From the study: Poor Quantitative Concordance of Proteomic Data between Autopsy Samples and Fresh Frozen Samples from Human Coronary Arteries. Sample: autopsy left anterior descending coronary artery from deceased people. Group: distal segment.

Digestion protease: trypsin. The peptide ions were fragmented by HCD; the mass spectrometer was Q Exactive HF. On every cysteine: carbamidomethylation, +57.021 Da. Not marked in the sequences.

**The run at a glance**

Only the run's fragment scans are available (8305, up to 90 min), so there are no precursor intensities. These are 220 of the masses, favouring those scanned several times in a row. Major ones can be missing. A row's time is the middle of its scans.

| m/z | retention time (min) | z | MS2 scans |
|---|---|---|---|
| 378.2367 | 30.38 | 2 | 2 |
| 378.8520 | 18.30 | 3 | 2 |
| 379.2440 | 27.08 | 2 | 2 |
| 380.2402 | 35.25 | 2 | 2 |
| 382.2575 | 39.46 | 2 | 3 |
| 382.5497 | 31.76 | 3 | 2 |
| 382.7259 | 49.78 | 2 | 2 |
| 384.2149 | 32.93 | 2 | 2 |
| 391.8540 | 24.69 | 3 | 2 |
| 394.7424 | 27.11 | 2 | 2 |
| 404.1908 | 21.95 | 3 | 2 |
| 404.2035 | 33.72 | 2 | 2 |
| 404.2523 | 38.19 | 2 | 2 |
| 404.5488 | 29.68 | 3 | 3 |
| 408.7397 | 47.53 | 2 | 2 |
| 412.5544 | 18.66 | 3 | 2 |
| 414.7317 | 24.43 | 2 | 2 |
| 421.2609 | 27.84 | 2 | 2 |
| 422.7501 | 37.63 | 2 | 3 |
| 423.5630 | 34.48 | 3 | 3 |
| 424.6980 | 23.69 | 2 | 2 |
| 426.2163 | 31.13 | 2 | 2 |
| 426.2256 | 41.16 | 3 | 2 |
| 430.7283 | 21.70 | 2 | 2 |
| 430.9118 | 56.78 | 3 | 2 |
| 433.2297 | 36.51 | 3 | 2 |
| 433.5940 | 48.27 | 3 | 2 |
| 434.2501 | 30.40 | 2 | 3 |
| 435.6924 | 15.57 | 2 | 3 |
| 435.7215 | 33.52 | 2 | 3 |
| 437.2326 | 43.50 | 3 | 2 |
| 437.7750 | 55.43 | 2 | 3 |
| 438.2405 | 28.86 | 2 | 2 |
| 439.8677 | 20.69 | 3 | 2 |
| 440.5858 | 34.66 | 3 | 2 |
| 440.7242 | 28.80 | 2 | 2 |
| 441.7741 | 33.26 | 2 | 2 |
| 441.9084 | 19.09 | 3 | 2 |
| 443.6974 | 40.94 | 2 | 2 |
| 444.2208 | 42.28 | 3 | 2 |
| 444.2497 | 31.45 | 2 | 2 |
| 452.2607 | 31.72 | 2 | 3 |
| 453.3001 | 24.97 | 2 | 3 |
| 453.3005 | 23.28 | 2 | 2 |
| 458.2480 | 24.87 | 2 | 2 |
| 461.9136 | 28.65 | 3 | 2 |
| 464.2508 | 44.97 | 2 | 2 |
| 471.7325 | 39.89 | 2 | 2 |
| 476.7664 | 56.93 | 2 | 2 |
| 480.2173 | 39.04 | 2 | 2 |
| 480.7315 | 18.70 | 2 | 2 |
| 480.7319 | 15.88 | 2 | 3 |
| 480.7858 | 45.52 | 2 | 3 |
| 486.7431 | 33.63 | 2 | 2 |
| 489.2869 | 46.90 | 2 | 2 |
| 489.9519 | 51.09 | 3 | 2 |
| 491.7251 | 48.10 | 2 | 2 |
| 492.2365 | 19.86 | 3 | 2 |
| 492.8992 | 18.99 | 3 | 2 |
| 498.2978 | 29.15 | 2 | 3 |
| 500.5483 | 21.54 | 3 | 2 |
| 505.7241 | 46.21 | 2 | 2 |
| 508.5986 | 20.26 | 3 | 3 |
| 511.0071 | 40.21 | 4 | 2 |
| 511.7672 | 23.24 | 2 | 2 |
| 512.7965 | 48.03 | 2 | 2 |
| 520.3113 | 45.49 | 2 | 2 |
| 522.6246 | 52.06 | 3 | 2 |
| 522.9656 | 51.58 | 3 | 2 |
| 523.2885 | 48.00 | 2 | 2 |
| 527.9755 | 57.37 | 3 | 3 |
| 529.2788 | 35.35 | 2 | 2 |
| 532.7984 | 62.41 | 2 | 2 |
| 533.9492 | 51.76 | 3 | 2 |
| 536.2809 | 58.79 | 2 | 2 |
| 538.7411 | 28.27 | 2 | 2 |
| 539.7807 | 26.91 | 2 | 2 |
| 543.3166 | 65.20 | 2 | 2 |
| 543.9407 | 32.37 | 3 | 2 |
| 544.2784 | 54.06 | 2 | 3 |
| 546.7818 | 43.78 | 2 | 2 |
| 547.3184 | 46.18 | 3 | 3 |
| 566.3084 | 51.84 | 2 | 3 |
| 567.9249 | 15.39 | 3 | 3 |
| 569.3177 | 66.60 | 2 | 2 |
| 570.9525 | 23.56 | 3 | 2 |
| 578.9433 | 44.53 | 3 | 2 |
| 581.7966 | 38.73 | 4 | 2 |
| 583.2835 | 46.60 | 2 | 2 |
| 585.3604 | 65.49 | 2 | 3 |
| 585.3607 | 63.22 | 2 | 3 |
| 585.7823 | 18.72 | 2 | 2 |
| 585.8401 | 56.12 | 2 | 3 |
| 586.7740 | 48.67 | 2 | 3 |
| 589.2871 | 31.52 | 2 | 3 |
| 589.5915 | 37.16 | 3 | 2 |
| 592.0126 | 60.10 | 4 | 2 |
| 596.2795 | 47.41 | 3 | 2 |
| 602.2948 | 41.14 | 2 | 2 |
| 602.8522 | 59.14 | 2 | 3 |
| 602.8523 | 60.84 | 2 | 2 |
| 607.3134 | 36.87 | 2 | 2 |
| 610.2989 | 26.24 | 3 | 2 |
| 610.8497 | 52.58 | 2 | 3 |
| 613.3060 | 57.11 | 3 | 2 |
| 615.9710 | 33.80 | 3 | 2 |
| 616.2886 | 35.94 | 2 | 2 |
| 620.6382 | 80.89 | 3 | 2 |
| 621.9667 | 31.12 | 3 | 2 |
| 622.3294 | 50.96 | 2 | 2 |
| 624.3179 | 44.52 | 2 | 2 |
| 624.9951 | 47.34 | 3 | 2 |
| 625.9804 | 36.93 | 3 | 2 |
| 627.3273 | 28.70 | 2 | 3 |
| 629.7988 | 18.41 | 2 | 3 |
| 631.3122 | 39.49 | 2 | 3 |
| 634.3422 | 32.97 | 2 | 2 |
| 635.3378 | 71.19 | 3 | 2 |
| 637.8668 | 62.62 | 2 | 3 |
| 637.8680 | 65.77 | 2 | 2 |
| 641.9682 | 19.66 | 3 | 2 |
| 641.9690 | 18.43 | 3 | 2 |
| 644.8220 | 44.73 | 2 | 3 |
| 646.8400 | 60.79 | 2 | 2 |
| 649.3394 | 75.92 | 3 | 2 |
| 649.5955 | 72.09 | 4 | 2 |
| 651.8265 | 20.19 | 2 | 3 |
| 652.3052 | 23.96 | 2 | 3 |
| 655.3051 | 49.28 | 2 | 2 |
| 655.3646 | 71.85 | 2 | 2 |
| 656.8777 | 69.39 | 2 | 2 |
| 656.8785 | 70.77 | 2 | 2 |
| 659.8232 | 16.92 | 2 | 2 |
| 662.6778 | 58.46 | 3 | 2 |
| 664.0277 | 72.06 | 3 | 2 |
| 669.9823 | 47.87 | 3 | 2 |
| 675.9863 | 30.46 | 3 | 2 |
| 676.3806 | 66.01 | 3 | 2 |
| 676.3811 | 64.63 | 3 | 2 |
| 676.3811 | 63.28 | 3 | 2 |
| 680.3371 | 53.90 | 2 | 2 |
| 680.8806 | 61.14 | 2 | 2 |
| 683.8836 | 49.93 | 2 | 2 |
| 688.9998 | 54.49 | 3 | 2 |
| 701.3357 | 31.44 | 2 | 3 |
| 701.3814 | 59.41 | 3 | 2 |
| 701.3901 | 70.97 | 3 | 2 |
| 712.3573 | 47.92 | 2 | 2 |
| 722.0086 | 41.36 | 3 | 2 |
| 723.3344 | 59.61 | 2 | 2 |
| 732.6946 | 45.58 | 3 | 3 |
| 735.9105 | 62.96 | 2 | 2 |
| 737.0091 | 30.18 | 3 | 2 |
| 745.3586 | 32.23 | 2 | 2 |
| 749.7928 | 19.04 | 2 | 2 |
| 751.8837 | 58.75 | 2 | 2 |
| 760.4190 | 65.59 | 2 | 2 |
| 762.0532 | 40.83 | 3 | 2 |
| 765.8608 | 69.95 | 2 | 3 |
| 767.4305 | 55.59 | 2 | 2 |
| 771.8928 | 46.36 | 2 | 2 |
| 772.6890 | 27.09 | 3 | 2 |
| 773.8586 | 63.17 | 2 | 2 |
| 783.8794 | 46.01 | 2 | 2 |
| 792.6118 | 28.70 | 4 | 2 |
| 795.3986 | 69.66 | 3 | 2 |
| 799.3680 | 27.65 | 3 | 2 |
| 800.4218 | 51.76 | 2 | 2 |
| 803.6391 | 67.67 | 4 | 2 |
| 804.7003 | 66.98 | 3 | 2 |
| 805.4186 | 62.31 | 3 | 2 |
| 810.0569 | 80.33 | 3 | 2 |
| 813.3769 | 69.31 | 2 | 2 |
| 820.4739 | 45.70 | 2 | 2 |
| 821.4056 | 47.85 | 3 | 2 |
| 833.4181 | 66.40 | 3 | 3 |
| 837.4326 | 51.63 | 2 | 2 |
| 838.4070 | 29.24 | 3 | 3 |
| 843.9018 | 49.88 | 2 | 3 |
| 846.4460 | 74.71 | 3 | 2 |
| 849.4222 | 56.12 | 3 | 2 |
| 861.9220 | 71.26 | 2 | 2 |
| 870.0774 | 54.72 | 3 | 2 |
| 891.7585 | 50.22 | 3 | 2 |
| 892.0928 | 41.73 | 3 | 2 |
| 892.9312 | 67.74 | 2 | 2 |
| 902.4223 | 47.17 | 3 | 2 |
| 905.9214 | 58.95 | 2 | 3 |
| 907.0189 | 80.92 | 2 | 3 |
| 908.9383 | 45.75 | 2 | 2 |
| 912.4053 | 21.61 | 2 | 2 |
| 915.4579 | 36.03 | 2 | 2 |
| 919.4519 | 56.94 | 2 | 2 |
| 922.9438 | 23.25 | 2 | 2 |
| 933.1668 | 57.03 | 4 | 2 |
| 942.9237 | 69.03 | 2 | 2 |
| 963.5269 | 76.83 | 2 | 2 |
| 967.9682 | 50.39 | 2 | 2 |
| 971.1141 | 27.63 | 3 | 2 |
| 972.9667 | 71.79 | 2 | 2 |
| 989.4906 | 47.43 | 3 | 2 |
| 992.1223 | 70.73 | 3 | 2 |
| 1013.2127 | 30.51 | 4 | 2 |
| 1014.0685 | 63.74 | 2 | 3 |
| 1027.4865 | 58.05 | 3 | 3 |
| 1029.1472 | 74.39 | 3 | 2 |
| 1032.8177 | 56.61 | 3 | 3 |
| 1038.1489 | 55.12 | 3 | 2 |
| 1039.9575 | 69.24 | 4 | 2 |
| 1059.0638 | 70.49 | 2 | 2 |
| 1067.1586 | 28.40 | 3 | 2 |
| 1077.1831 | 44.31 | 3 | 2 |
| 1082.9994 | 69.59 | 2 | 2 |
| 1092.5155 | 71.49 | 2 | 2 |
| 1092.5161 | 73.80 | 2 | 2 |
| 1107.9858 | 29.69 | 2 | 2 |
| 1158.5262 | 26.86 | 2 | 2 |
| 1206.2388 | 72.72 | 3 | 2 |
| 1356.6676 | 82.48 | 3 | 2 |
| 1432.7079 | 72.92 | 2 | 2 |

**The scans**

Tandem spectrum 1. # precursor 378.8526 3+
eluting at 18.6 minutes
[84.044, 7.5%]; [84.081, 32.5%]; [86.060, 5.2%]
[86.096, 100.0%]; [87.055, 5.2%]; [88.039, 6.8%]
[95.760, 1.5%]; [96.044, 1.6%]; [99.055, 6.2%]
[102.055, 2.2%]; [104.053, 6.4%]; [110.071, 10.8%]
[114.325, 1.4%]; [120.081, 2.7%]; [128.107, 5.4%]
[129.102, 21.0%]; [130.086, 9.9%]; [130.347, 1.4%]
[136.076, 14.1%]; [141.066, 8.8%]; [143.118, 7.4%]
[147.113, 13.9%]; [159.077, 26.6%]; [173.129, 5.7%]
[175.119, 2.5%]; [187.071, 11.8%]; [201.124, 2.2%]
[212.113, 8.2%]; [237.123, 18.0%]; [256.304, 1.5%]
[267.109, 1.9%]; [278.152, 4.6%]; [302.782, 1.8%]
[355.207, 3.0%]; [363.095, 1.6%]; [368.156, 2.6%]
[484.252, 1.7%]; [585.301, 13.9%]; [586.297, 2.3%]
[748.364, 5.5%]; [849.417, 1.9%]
Suggested sequence: DAVTYTEHAK (99%)
Protein: Histone H4 (H4C1, P62805)
Peak annotations: Imm-E-H2O (84.044), Imm-K-NH3 (84.081), a1 (88.039), Imm-E (102.055), Imm-H (110.071), y1-H2O (129.102), y1-NH3 (130.086), Imm-Y (136.076), y1 (147.113), a2 (159.077), b2 (187.071), y2-NH3 (201.124), y3 (355.207), int. TEH (368.156), y4 (484.252), y5 (585.301), y6 (748.364), y7 (849.417)

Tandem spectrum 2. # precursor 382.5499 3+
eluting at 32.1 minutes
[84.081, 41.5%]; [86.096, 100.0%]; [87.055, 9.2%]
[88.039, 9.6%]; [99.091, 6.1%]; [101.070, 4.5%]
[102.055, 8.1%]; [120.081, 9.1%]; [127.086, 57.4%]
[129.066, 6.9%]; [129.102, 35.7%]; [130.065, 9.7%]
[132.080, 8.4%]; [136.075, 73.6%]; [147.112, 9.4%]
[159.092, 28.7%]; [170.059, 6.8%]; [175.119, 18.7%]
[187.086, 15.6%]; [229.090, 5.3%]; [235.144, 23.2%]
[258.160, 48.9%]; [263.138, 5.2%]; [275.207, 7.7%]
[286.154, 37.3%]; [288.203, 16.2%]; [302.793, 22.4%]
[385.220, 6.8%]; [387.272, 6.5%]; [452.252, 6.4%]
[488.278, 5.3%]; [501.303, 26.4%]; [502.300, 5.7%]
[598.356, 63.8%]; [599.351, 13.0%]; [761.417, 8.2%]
Suggested sequence: VWVYPPEKK (99%)
Protein: Hemopexin (HPX, P02790)
Peak annotations: Imm-K-NH3 (84.081), Imm-E (102.055), y1-H2O (129.102), Imm-Y (136.075), y1 (147.112), Imm-W (159.092), int. VY-CO (235.144), a2 (258.160), int. VY (263.138), y2 (275.207), b2 (286.154), b3 (385.220), int. PPEK (452.252), y4 (501.303), y5 (598.356), y6 (761.417)

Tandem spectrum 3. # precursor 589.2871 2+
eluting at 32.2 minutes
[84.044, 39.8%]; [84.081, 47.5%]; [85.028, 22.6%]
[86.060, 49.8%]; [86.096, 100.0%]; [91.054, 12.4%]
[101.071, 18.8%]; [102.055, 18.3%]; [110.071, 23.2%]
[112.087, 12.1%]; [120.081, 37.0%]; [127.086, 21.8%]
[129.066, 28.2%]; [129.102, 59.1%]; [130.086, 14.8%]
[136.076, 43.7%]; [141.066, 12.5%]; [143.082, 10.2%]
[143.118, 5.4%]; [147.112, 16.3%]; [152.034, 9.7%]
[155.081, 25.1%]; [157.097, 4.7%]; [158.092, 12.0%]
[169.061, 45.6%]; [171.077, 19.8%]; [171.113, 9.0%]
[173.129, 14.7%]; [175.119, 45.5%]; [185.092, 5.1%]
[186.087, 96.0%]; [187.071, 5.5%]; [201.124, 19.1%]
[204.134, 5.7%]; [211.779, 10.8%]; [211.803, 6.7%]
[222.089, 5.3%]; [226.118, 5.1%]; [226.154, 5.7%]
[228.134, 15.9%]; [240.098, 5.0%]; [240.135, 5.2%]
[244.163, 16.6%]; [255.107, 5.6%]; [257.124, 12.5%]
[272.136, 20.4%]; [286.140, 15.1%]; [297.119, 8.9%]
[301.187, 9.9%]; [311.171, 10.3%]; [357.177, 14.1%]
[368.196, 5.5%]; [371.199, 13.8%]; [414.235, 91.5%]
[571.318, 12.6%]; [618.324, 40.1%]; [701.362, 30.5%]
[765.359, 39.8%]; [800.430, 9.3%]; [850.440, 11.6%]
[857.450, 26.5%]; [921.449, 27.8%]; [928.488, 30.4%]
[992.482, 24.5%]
Suggested sequence: GQAGVM[Oxidation]GFP[Oxidation]GPK (90%)
Protein: Collagen alpha-1(I) chain (COL1A1, P02452)
Peak annotations: Imm-Q-NH3 (84.044), Imm-K-NH3 (84.081), Imm-Q (101.071), Imm-F (120.081), y1-H2O (129.102), y1-NH3 (130.086), y1 (147.112), a2 (158.092), b2-NH3 (169.061), b2 (186.087), y2-H2O (226.154), int. AGV (228.134), b3-NH3 (240.098), y2 (244.163), b3 (257.124), b4-NH3 (297.119), y3 (301.187), y4 (414.235), y6 (618.324), y7-CH4SO (701.362), y7 (765.359), y8-CH4SO (800.430), y9-CH4SO (857.450), y9 (921.449), y10-CH4SO (928.488), y10 (992.482)

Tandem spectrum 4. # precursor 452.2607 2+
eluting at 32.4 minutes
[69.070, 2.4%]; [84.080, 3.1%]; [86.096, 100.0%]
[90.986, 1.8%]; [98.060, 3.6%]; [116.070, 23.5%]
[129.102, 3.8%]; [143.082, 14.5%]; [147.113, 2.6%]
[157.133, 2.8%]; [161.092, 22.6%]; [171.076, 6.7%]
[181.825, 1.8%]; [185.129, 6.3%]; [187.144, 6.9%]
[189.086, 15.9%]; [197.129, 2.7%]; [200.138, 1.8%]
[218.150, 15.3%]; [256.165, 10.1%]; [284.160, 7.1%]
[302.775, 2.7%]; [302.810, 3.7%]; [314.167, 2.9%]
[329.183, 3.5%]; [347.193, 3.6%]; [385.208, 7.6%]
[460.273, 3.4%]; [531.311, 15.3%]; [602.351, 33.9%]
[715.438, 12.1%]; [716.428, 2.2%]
Suggested sequence: STIAALEAK (99%)
Protein: Myosin-11 (MYH11, P35749)
Peak annotations: Imm-K-NH3 (84.080), Imm-L/I (86.096), y1-H2O (129.102), int. AA (143.082), y1 (147.113), int. IA-CO (157.133), a2 (161.092), b2-H2O (171.076), int. IA (185.129), b2 (189.086), y2-H2O (200.138), y2 (218.150), int. IAA (256.165), b3-H2O (284.160), y3-H2O (329.183), y3 (347.193), int. AALE (385.208), y4 (460.273), y5 (531.311), y6 (602.351), y7 (715.438)

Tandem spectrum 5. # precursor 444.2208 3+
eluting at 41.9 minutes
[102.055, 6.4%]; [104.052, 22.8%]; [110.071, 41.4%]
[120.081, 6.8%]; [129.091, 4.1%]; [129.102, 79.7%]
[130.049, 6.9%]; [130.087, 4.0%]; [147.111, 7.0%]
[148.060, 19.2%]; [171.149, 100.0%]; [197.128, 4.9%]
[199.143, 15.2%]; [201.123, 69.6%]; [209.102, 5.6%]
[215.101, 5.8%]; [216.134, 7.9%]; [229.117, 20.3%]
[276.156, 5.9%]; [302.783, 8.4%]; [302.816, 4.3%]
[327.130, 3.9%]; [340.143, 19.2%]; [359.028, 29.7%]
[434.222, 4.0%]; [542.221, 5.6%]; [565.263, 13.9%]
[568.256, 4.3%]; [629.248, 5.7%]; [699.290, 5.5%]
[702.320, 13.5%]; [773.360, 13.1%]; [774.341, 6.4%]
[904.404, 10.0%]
Suggested sequence: VVDLMAHMASKE (99%)
Protein: Glyceraldehyde-3-phosphate dehydrogenase (GAPDH, P04406)
Peak annotations: Imm-E (102.055), Imm-M (104.052), Imm-H (110.071), y1-H2O (130.049), y1 (148.060), a2 (171.149), b2 (199.143), int. DL-CO (201.123), y4-NH3^2 (209.102), int. VD (215.101), int. SK (216.134), int. DL (229.117), y2 (276.156), int. MAH (340.143), y4 (434.222), y5 (565.263), y6 (702.320), y7 (773.360), y8 (904.404)

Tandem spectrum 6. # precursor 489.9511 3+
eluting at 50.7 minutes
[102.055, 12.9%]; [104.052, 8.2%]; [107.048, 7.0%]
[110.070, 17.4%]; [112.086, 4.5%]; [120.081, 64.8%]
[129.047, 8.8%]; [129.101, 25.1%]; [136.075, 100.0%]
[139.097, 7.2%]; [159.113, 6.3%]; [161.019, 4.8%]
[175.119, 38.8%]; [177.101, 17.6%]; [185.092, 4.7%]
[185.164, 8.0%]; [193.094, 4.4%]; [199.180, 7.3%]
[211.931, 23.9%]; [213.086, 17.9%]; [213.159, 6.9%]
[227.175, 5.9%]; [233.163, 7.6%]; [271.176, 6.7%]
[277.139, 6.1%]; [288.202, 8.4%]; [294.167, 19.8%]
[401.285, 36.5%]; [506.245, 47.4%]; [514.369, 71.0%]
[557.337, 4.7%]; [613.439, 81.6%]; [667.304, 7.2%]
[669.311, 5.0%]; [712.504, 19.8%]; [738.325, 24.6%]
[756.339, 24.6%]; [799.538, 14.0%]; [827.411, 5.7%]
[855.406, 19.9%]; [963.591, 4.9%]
Suggested sequence: RHPDYSVVLLLR (99%)
Protein: Albumin (ALB, P02768)
Peak annotations: Imm-H (110.070), Imm-R-NH3 (112.086), Imm-Y (136.075), y1 (175.119), int. PD-CO (185.092), int. VL-CO (185.164), int. LL-CO (199.180), int. PD (213.086), int. VL (213.159), int. LL (227.175), y2-NH3 (271.176), b2-NH3 (277.139), y2 (288.202), b2 (294.167), y3 (401.285), b4 (506.245), y4 (514.369), y5 (613.439), b5 (669.311), y6 (712.504), b6-H2O (738.325), b6 (756.339), y7 (799.538), a7 (827.411), b7 (855.406)

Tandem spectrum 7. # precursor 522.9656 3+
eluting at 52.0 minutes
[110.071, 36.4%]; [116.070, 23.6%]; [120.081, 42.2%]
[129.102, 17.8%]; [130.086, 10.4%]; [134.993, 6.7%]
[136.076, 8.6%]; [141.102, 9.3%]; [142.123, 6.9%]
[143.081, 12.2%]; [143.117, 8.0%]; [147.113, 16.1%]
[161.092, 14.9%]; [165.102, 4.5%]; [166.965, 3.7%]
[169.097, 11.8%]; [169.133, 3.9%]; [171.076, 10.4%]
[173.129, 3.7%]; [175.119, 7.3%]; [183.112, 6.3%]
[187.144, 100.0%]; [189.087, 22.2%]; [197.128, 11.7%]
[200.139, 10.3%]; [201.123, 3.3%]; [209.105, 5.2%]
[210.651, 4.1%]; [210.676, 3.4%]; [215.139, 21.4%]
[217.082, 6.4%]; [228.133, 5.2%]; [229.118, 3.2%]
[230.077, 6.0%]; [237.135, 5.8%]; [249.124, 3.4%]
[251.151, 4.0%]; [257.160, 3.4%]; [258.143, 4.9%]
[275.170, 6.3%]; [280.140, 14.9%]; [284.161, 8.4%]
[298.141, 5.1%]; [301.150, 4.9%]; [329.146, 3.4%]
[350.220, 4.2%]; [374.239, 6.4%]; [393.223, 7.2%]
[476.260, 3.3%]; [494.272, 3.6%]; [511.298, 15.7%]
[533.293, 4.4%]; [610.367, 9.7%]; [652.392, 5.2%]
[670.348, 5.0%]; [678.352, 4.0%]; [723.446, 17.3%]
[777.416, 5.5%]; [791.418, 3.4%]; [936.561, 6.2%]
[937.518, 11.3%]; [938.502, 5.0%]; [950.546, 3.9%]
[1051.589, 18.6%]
Suggested sequence: STITLDGGVLVHVQK (99%)
Protein: Fatty acid-binding protein, adipocyte (FABP4, P15090)
Peak annotations: Imm-H (110.071), y1-H2O (129.102), y1-NH3 (130.086), y1 (147.113), a2 (161.092), b2-H2O (171.076), b2 (189.087), int. DGG (230.077), y2-H2O (257.160), y2-NH3 (258.143), y2 (275.170), b3-H2O (284.161), int. DGGV (329.146), int. LVH (350.220), y3 (374.239), y4-NH3 (494.272), y4 (511.298), y5 (610.367), y6 (723.446), y9 (936.561), y10 (1051.589)

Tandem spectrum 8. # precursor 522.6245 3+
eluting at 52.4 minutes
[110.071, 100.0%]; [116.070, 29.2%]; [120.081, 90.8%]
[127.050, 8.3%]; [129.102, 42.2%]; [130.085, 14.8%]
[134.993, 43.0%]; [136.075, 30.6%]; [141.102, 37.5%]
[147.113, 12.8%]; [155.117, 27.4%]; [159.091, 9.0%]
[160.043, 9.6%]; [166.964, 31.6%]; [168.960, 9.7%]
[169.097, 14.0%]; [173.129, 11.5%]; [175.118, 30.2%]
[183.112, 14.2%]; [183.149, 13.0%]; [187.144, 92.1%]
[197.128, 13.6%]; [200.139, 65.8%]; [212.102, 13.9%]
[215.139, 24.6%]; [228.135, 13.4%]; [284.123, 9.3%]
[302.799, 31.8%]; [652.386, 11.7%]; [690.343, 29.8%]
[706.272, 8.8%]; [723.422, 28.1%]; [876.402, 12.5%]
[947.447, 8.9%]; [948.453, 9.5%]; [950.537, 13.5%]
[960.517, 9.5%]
Suggested sequence: NLM[Oxidation]QLNLAHNILR (90%)
Protein: Prolargin (PRELP, P51888)
Peak annotations: Imm-H (110.071), y1 (175.118), a2 (200.139), b2 (228.135), y5 (652.386), y6 (723.422), y8 (950.537)

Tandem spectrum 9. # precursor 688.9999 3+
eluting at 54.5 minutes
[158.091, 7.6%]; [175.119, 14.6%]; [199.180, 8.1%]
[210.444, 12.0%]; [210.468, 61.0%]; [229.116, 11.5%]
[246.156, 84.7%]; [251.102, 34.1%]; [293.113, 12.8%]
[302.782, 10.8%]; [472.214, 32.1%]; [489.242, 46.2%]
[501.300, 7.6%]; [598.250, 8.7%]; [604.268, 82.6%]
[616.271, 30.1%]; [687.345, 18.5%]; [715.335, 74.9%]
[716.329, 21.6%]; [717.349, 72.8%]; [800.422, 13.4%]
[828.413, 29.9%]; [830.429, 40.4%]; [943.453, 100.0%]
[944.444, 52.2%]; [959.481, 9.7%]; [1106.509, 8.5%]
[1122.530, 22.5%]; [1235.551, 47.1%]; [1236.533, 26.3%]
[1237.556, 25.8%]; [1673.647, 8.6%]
Suggested sequence: RAEDGSVIDYELIDQDAR (99%)
Protein: Annexin A2 (ANXA2, P07355)
Peak annotations: y1-NH3 (158.091), y1 (175.119), int. ID (229.116), y2 (246.156), int. YE (293.113), b4 (472.214), y4 (489.242), b6-H2O (598.250), y5 (604.268), b6 (616.271), a7 (687.345), b7 (715.335), y6 (717.349), a8 (800.422), b8 (828.413), y7 (830.429), b9 (943.453), y8 (959.481), b10 (1106.509), y9 (1122.530), b11 (1235.551), y10 (1237.556)

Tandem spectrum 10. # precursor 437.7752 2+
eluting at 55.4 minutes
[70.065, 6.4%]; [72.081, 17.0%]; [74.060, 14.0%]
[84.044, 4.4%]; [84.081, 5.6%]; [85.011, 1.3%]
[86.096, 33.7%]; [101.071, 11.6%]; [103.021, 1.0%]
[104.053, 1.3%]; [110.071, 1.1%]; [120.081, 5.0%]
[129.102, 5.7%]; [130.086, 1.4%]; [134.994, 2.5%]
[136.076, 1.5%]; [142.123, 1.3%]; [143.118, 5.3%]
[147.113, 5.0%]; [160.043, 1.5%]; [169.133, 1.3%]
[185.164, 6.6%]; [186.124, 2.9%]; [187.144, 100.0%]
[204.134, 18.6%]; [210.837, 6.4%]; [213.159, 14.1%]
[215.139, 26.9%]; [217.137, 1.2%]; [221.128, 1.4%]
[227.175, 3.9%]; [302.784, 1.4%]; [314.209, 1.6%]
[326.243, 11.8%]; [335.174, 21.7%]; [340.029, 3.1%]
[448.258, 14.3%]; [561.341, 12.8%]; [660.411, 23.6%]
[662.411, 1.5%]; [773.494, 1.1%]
Suggested sequence: TLVLLMGK (99%)
Protein: Profilin-1 (PFN1, P07737)
Peak annotations: Imm-V (72.081), a1 (74.060), Imm-K-NH3 (84.081), Imm-L/I (86.096), Imm-M (104.053), y1-H2O (129.102), y1-NH3 (130.086), y1 (147.113), int. LV-CO (185.164), y2-H2O (186.124), a2 (187.144), y2 (204.134), int. LV (213.159), b2 (215.139), int. LL (227.175), b3 (314.209), int. LVL (326.243), y3 (335.174), y4 (448.258), y5 (561.341), y6 (660.411), y7 (773.494)

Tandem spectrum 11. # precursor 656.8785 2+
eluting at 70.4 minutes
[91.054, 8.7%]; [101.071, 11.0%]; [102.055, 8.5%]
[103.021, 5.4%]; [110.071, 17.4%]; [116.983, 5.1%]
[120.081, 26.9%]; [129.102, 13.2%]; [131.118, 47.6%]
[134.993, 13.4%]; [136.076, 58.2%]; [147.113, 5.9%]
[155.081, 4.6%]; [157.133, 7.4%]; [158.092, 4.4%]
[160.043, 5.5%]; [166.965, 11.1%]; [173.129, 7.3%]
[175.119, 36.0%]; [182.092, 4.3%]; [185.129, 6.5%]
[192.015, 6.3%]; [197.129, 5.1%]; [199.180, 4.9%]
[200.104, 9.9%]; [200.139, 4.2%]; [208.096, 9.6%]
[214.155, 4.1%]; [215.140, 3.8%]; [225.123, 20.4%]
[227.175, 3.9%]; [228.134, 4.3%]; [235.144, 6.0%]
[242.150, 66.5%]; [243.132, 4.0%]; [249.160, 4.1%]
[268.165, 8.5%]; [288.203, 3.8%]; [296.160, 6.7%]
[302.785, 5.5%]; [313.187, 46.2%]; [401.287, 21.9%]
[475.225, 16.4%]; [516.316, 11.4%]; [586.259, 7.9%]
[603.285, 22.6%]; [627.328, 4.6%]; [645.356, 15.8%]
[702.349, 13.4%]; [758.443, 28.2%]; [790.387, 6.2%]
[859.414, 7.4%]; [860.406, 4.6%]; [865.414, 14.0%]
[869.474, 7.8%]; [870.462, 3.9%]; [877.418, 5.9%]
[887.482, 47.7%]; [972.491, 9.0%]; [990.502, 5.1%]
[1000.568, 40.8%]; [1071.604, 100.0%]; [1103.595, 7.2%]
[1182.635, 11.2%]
Suggested sequence: IQAIELEDLLR (99%)
Protein: Biglycan (BGN, P21810)
Peak annotations: Imm-Q (101.071), Imm-E (102.055), int. AI-CO (157.133), y1-NH3 (158.092), y1 (175.119), int. AI (185.129), int. LL-CO (199.180), int. QA (200.104), a2 (214.155), int. IE-CO (215.140), b2-NH3 (225.123), int. LL (227.175), b2 (242.150), int. IE (243.132), y2 (288.203), b3-NH3 (296.160), b3 (313.187), y3 (401.287), y4 (516.316), y5 (645.356), y6 (758.443), y7-H2O (869.474), y7-NH3 (870.462), y7 (887.482), y8 (1000.568), y9 (1071.604), y10-NH3 (1182.635)

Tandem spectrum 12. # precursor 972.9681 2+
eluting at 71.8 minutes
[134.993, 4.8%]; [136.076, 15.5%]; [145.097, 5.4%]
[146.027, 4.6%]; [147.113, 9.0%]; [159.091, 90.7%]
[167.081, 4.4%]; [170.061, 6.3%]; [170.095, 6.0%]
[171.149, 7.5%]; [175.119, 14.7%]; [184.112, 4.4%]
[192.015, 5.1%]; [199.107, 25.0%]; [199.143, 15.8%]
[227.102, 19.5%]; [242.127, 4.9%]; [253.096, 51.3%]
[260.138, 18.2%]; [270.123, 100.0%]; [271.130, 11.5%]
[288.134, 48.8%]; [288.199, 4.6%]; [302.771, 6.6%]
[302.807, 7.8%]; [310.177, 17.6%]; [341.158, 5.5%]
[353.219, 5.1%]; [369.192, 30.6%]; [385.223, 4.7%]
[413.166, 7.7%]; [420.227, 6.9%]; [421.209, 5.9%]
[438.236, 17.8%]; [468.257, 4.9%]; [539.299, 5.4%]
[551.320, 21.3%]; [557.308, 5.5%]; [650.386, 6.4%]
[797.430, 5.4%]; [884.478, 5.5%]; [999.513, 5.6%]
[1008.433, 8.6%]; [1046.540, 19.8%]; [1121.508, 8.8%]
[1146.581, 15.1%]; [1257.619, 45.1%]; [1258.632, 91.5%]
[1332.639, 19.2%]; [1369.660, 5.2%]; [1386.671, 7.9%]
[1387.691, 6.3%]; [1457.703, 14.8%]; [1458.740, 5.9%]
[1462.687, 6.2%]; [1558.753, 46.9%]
Suggested sequence: WTVPEGEFDSFVIQYK (99%)
Protein: Tenascin-X (TNXB, P22105)
Peak annotations: Imm-Y (136.076), y1 (147.113), Imm-W (159.091), int. PE-CO (199.107), int. PE (227.102), a2 (260.138), b2-H2O (270.123), b2 (288.134), y2 (310.177), b3-H2O (369.192), int. PEGE (413.166), y3-H2O (420.227), y3-NH3 (421.209), y3 (438.236), y4 (551.320), y5 (650.386), y7 (884.478), y8 (999.513), y9 (1146.581), y10-H2O (1257.619), y11 (1332.639), y13 (1558.753)

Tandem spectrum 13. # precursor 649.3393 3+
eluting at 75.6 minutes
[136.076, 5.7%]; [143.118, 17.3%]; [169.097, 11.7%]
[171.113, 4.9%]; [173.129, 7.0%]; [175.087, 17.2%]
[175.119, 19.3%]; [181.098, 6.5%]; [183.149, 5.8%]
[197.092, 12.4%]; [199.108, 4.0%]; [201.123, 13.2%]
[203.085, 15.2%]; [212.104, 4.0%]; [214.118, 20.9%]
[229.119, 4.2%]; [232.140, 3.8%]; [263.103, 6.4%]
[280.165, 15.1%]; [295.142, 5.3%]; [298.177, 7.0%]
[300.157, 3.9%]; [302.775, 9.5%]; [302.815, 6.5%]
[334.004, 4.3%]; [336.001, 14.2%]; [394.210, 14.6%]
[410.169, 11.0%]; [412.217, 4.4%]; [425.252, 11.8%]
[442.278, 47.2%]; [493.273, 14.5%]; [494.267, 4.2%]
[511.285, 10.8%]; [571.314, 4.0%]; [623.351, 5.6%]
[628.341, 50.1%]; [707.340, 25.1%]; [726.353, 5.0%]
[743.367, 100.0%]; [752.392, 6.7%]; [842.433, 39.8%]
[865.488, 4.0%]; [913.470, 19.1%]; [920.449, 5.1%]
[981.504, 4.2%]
Suggested sequence: VNPTVFFDIAVDGEPLGR (99%)
Protein: Peptidyl-prolyl cis-trans isomerase A (PPIA, P62937)
Peak annotations: int. AV-CO (143.118), int. AV (171.113), int. TV-CO (173.129), y1 (175.119), int. PT-H2O (181.098), b2-NH3 (197.092), int. PT (199.108), int. TV (201.123), int. NP (212.104), b2 (214.118), int. DI (229.119), y2 (232.140), int. FD (263.103), int. PTV-H2O (280.165), int. FF (295.142), int. PTV (298.177), int. DIA (300.157), b4-H2O (394.210), int. FFD (410.169), b4 (412.217), y4-NH3 (425.252), y4 (442.278), b5-H2O (493.273), b5-NH3 (494.267), b5 (511.285), y5 (571.314), y6 (628.341), int. PTVFFD (707.340), y7 (743.367), y8 (842.433), y9 (913.470), b8 (920.449)

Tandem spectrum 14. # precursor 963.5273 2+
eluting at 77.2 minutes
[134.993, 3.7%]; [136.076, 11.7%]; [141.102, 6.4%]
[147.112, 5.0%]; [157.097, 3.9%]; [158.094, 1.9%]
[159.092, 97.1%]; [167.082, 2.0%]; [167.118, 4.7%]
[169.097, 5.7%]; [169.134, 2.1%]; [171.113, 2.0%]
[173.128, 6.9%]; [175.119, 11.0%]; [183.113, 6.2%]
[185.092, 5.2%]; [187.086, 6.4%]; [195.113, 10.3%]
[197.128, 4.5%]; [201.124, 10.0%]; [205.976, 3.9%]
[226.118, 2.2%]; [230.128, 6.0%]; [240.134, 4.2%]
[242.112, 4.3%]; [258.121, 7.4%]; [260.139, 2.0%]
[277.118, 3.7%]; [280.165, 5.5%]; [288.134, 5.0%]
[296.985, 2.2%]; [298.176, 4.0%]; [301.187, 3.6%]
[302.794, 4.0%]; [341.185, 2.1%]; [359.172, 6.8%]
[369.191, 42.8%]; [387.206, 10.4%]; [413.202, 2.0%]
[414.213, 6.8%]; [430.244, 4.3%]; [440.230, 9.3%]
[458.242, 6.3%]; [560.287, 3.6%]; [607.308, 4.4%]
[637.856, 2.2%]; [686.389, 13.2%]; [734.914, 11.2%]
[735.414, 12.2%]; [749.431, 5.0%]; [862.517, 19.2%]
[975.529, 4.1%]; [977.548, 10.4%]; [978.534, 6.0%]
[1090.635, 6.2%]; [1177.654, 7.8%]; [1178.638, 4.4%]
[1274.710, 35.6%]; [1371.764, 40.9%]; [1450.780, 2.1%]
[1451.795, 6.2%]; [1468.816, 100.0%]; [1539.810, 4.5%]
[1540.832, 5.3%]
Suggested sequence: VTWAPPPSIDLTNFLVR (99%)
Protein: Fibronectin (FN1, P02751)
Peak annotations: int. AP-CO (141.102), int. PS-CO (157.097), y1-NH3 (158.094), Imm-W (159.092), int. PS-H2O (167.082), int. PP-CO (167.118), int. AP (169.097), a2 (173.128), y1 (175.119), b2-H2O (183.113), int. PS (185.092), int. PP (195.113), b2 (201.124), int. TW-CO (260.139), int. PSI-H2O (280.165), int. TW (288.134), int. PSI (298.176), int. TWA (359.172), b3-H2O (369.191), b3 (387.206), int. PSID (413.202), a4 (430.244), b4-H2O (440.230), b4 (458.242), int. PPPSID (607.308), y11^2 (637.856), y12^2 (686.389), y13^2 (734.914), y13^2 13C (735.414), y6 (749.431), y7 (862.517), y8 (977.548), y9 (1090.635), y10 (1177.654), y11 (1274.710), y12 (1371.764), y13-NH3 (1451.795), y13 (1468.816)

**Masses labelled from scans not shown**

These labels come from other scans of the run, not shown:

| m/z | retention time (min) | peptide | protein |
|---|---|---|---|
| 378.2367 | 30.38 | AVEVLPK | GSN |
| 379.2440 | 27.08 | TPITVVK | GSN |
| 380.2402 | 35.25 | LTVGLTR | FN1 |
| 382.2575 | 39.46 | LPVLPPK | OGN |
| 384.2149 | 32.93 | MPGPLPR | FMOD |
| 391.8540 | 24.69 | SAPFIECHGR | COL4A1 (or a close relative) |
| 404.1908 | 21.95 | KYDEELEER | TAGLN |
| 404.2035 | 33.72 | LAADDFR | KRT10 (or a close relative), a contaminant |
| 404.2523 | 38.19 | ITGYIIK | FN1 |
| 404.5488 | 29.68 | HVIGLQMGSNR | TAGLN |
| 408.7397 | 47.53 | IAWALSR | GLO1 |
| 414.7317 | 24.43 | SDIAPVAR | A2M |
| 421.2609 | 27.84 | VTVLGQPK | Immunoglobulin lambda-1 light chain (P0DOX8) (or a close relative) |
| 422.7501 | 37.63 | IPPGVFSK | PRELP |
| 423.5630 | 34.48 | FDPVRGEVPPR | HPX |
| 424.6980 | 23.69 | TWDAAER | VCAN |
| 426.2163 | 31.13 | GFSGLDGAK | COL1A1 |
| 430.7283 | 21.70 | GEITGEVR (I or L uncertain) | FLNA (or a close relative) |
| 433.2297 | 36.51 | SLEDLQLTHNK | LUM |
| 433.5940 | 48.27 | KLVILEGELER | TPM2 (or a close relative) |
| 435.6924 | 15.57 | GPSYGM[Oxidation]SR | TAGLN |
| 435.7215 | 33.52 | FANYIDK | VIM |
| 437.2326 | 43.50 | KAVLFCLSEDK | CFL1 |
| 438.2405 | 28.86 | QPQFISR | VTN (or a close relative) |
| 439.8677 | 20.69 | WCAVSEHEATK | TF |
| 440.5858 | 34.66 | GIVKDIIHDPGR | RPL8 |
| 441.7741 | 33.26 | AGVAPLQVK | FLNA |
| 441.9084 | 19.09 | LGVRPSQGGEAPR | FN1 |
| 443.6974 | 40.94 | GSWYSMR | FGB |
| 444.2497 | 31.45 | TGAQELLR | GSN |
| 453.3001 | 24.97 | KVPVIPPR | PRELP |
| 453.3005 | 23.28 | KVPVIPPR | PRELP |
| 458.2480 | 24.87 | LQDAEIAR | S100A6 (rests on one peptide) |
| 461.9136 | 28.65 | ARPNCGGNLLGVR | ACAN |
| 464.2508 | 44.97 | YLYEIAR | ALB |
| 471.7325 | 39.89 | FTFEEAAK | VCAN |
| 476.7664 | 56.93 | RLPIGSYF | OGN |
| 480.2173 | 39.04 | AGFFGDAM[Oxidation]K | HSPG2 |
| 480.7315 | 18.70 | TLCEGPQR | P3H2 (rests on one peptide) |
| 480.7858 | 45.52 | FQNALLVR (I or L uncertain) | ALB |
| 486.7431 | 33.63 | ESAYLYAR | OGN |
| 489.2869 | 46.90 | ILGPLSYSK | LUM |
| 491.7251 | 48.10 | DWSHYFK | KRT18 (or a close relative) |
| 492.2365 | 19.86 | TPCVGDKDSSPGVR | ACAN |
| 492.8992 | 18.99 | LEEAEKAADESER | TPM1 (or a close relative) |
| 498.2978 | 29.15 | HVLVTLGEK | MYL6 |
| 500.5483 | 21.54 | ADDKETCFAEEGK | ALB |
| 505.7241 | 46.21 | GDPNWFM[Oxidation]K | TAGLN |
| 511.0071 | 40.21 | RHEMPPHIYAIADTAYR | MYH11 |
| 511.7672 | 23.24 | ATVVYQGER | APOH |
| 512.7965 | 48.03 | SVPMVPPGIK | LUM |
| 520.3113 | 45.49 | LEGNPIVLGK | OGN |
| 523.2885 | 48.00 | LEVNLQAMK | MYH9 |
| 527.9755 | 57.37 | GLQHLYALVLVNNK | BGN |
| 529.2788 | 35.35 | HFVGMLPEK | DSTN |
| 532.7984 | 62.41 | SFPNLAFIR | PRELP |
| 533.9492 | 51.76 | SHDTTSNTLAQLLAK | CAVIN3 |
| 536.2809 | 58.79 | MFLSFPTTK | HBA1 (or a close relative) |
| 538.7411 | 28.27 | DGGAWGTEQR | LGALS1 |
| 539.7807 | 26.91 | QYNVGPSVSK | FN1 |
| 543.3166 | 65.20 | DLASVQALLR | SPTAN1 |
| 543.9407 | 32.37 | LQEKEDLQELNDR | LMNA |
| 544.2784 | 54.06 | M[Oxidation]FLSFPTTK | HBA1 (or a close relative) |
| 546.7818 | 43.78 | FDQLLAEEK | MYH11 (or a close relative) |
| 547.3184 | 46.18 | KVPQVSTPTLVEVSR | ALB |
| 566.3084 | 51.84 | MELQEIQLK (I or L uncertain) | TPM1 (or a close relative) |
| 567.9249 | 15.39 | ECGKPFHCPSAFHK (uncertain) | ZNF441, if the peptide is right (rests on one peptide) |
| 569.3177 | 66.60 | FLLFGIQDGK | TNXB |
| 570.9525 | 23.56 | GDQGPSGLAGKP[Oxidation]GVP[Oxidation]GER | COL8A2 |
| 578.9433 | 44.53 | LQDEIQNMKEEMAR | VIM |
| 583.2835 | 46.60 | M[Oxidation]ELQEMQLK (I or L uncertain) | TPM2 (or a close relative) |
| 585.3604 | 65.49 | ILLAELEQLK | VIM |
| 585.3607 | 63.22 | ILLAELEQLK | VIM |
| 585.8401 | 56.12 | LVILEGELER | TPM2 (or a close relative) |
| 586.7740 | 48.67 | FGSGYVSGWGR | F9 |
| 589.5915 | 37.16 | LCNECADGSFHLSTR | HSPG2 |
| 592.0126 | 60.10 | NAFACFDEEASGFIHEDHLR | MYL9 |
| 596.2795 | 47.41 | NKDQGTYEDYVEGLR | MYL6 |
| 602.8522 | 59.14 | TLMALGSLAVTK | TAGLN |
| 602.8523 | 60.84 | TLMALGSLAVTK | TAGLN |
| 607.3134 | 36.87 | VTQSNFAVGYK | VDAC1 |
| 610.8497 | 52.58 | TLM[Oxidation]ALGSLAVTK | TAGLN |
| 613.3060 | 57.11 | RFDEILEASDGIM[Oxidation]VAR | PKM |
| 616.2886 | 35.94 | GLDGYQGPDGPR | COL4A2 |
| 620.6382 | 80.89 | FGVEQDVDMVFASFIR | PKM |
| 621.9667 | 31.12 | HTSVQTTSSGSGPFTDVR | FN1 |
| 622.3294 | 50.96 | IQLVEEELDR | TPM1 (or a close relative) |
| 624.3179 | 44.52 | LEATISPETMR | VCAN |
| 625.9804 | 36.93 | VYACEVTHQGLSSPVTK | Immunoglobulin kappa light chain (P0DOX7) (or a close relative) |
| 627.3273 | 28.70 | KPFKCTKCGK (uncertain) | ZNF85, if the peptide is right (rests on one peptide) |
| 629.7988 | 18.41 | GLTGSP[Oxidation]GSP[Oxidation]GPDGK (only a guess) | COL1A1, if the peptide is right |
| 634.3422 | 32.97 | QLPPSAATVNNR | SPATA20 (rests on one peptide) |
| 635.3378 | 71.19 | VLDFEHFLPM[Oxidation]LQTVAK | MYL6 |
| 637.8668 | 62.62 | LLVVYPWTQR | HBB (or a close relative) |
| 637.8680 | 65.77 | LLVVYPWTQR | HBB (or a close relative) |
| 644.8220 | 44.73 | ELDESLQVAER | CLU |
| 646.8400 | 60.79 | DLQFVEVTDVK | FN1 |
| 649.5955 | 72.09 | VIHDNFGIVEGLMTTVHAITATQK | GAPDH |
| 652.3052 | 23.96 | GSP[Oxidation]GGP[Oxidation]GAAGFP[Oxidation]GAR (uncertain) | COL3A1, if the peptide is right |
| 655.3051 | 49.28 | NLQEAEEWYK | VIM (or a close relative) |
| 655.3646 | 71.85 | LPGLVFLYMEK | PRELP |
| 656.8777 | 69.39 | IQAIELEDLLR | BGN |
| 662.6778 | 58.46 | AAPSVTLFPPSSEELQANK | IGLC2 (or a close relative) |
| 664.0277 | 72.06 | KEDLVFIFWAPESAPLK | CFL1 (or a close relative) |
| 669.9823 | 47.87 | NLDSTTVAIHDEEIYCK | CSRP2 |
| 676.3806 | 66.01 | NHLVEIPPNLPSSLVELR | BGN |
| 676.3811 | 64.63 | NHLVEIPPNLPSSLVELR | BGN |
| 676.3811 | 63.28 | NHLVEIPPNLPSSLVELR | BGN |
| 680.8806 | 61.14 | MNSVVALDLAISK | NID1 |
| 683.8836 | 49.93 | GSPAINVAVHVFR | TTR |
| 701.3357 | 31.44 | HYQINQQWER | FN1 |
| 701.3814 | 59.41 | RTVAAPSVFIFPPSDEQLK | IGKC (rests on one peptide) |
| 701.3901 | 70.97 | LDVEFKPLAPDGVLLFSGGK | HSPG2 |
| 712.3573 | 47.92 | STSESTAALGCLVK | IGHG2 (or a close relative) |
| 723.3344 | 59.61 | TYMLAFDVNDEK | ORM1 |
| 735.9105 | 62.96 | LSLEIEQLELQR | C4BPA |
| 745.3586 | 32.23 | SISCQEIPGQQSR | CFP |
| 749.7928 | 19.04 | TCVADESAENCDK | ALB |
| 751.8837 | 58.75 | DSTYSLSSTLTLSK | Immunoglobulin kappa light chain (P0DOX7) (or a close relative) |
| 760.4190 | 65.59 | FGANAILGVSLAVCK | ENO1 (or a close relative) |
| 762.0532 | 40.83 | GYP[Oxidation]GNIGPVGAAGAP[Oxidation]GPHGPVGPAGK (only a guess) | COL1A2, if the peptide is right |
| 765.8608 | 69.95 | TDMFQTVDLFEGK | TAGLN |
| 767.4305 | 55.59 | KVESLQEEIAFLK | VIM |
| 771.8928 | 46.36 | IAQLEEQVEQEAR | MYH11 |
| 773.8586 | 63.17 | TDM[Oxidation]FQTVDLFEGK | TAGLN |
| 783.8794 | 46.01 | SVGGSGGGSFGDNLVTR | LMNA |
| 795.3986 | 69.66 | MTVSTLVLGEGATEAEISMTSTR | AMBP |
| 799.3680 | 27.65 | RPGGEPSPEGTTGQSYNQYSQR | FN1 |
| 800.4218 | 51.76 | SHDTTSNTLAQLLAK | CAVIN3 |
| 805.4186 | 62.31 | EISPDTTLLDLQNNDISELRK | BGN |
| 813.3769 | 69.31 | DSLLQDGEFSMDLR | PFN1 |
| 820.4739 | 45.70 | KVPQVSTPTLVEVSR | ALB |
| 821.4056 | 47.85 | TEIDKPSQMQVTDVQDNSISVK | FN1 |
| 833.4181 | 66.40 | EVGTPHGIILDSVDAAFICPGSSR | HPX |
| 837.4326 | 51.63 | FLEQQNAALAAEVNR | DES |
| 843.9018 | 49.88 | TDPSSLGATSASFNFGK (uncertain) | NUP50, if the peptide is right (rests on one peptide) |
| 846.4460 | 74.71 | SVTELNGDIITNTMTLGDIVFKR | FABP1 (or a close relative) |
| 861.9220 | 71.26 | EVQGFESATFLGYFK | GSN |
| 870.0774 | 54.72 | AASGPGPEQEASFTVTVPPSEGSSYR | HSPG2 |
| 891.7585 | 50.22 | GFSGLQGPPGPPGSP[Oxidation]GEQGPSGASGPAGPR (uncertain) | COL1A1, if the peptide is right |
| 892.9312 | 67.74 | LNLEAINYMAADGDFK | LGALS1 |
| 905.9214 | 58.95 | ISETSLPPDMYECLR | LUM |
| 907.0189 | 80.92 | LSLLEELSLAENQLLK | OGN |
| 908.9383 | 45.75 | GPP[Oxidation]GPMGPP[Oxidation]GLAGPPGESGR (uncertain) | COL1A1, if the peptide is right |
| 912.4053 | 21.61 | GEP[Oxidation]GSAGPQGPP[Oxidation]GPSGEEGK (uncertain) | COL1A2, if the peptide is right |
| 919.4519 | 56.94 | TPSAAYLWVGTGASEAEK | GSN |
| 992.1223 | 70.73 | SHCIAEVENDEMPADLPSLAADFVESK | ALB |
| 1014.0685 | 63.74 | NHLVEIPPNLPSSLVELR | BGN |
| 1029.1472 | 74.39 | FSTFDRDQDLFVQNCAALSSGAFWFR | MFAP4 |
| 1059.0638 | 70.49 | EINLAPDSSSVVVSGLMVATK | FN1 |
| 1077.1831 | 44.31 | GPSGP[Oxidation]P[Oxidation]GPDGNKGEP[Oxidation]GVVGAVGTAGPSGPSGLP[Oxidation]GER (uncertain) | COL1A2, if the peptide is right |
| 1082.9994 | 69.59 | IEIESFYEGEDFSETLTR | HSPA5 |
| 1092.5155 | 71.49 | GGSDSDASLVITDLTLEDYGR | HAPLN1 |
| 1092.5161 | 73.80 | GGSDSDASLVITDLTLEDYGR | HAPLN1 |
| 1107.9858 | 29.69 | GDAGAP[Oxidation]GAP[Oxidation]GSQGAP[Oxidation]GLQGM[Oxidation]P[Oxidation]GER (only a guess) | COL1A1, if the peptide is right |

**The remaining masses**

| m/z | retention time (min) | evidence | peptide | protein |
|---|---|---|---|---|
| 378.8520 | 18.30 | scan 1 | DAVTYTEHAK | H4C1 |
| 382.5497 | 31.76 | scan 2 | VWVYPPEKK | HPX |
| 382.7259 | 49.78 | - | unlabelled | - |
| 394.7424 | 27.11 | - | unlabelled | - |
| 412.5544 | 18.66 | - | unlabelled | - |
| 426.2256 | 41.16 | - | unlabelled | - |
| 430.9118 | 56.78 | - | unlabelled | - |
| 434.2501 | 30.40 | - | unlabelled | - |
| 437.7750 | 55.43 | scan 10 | TLVLLMGK | PFN1 |
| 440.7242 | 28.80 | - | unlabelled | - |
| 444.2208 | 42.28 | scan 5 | VVDLMAHMASKE | GAPDH |
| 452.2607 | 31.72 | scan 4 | STIAALEAK | MYH11 |
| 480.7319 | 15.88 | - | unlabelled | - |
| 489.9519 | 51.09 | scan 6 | RHPDYSVVLLLR | ALB |
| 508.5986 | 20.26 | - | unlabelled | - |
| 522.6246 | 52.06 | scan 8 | NLM[Oxidation]QLNLAHNILR | PRELP |
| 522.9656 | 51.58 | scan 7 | STITLDGGVLVHVQK | FABP4 |
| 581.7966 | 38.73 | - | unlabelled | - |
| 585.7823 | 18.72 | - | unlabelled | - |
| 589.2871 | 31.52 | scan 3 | GQAGVM[Oxidation]GFP[Oxidation]GPK | COL1A1 |
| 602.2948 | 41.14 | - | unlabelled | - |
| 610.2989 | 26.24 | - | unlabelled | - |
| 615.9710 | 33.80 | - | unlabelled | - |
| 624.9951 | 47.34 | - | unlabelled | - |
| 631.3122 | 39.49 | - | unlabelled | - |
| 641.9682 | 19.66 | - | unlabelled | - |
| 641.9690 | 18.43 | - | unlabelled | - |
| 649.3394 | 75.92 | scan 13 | VNPTVFFDIAVDGEPLGR | PPIA |
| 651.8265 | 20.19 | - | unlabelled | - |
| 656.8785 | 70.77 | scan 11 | IQAIELEDLLR | BGN |
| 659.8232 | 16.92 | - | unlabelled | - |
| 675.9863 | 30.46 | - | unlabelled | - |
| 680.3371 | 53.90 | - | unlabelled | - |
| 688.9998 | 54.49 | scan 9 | RAEDGSVIDYELIDQDAR | ANXA2 |
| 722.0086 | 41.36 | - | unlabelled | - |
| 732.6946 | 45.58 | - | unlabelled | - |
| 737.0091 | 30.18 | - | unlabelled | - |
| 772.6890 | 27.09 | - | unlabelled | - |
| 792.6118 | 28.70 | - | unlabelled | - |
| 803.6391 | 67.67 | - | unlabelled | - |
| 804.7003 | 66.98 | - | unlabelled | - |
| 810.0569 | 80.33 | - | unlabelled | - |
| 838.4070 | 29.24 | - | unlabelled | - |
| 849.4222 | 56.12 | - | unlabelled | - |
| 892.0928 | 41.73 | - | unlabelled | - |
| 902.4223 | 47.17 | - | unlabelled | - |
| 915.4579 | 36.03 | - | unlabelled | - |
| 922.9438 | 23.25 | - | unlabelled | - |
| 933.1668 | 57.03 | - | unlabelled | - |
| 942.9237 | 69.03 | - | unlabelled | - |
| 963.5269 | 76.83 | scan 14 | VTWAPPPSIDLTNFLVR | FN1 |
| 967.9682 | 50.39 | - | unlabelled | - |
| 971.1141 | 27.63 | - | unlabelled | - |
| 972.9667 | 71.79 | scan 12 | WTVPEGEFDSFVIQYK | TNXB |
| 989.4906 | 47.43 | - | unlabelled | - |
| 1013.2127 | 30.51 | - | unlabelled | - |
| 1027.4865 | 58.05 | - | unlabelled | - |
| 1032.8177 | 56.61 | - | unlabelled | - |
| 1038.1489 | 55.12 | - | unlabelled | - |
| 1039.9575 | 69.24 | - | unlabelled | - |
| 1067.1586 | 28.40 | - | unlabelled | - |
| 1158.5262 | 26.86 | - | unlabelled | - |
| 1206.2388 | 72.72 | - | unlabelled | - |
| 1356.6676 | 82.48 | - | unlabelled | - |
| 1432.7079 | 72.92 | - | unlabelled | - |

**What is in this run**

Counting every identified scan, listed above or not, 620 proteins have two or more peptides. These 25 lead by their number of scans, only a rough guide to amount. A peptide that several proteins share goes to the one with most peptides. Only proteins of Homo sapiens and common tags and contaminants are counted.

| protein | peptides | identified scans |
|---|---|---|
| Fibronectin (FN1, P02751) | 84 | 171 |
| Myosin-11 (MYH11, P35749) | 109 | 161 |
| Basement membrane-specific heparan sulfate proteoglycan core protein (HSPG2, P98160) | 108 | 155 |
| Albumin (ALB, P02768) | 56 | 145 |
| Filamin-A (FLNA, P21333) | 95 | 126 |
| Vimentin (VIM, P08670) | 45 | 123 |
| Myosin-10 (MYH10, P35580) | 74 | 100 |
| Tenascin-X (TNXB, P22105) | 74 | 84 |
| Versican core protein (VCAN, P13611) | 58 | 71 |
| Neuroblast differentiation-associated protein AHNAK (AHNAK, Q09666) | 64 | 69 |
| Collagen alpha-3(VI) chain (COL6A3, P12111) | 53 | 62 |
| Transgelin (TAGLN, Q01995) | 20 | 62 |
| Myosin-9 (MYH9, P35579) | 48 | 60 |
| Glyceraldehyde-3-phosphate dehydrogenase (GAPDH, P04406) | 17 | 55 |
| Serotransferrin (TF, P02787) | 38 | 54 |
| Actin, cytoplasmic 2 (ACTG1, P63261) (or a close relative) | 16 | 52 |
| Tenascin (TNC, P24821) | 43 | 50 |
| Collagen alpha-2(I) chain (COL1A2, P08123) | 26 | 50 |
| Collagen alpha-1(I) chain (COL1A1, P02452) | 23 | 48 |
| Collagen alpha-2(IV) chain (COL4A2, P08572) | 22 | 48 |
| Tropomyosin alpha-1 chain (TPM1, P09493) | 25 | 46 |
| Biglycan (BGN, P21810) | 19 | 46 |
| Laminin subunit alpha-5 (LAMA5, O15230) | 41 | 44 |
| Vinculin (VCL, P18206) | 36 | 42 |
| Hemoglobin subunit beta (HBB, P68871) | 14 | 42 |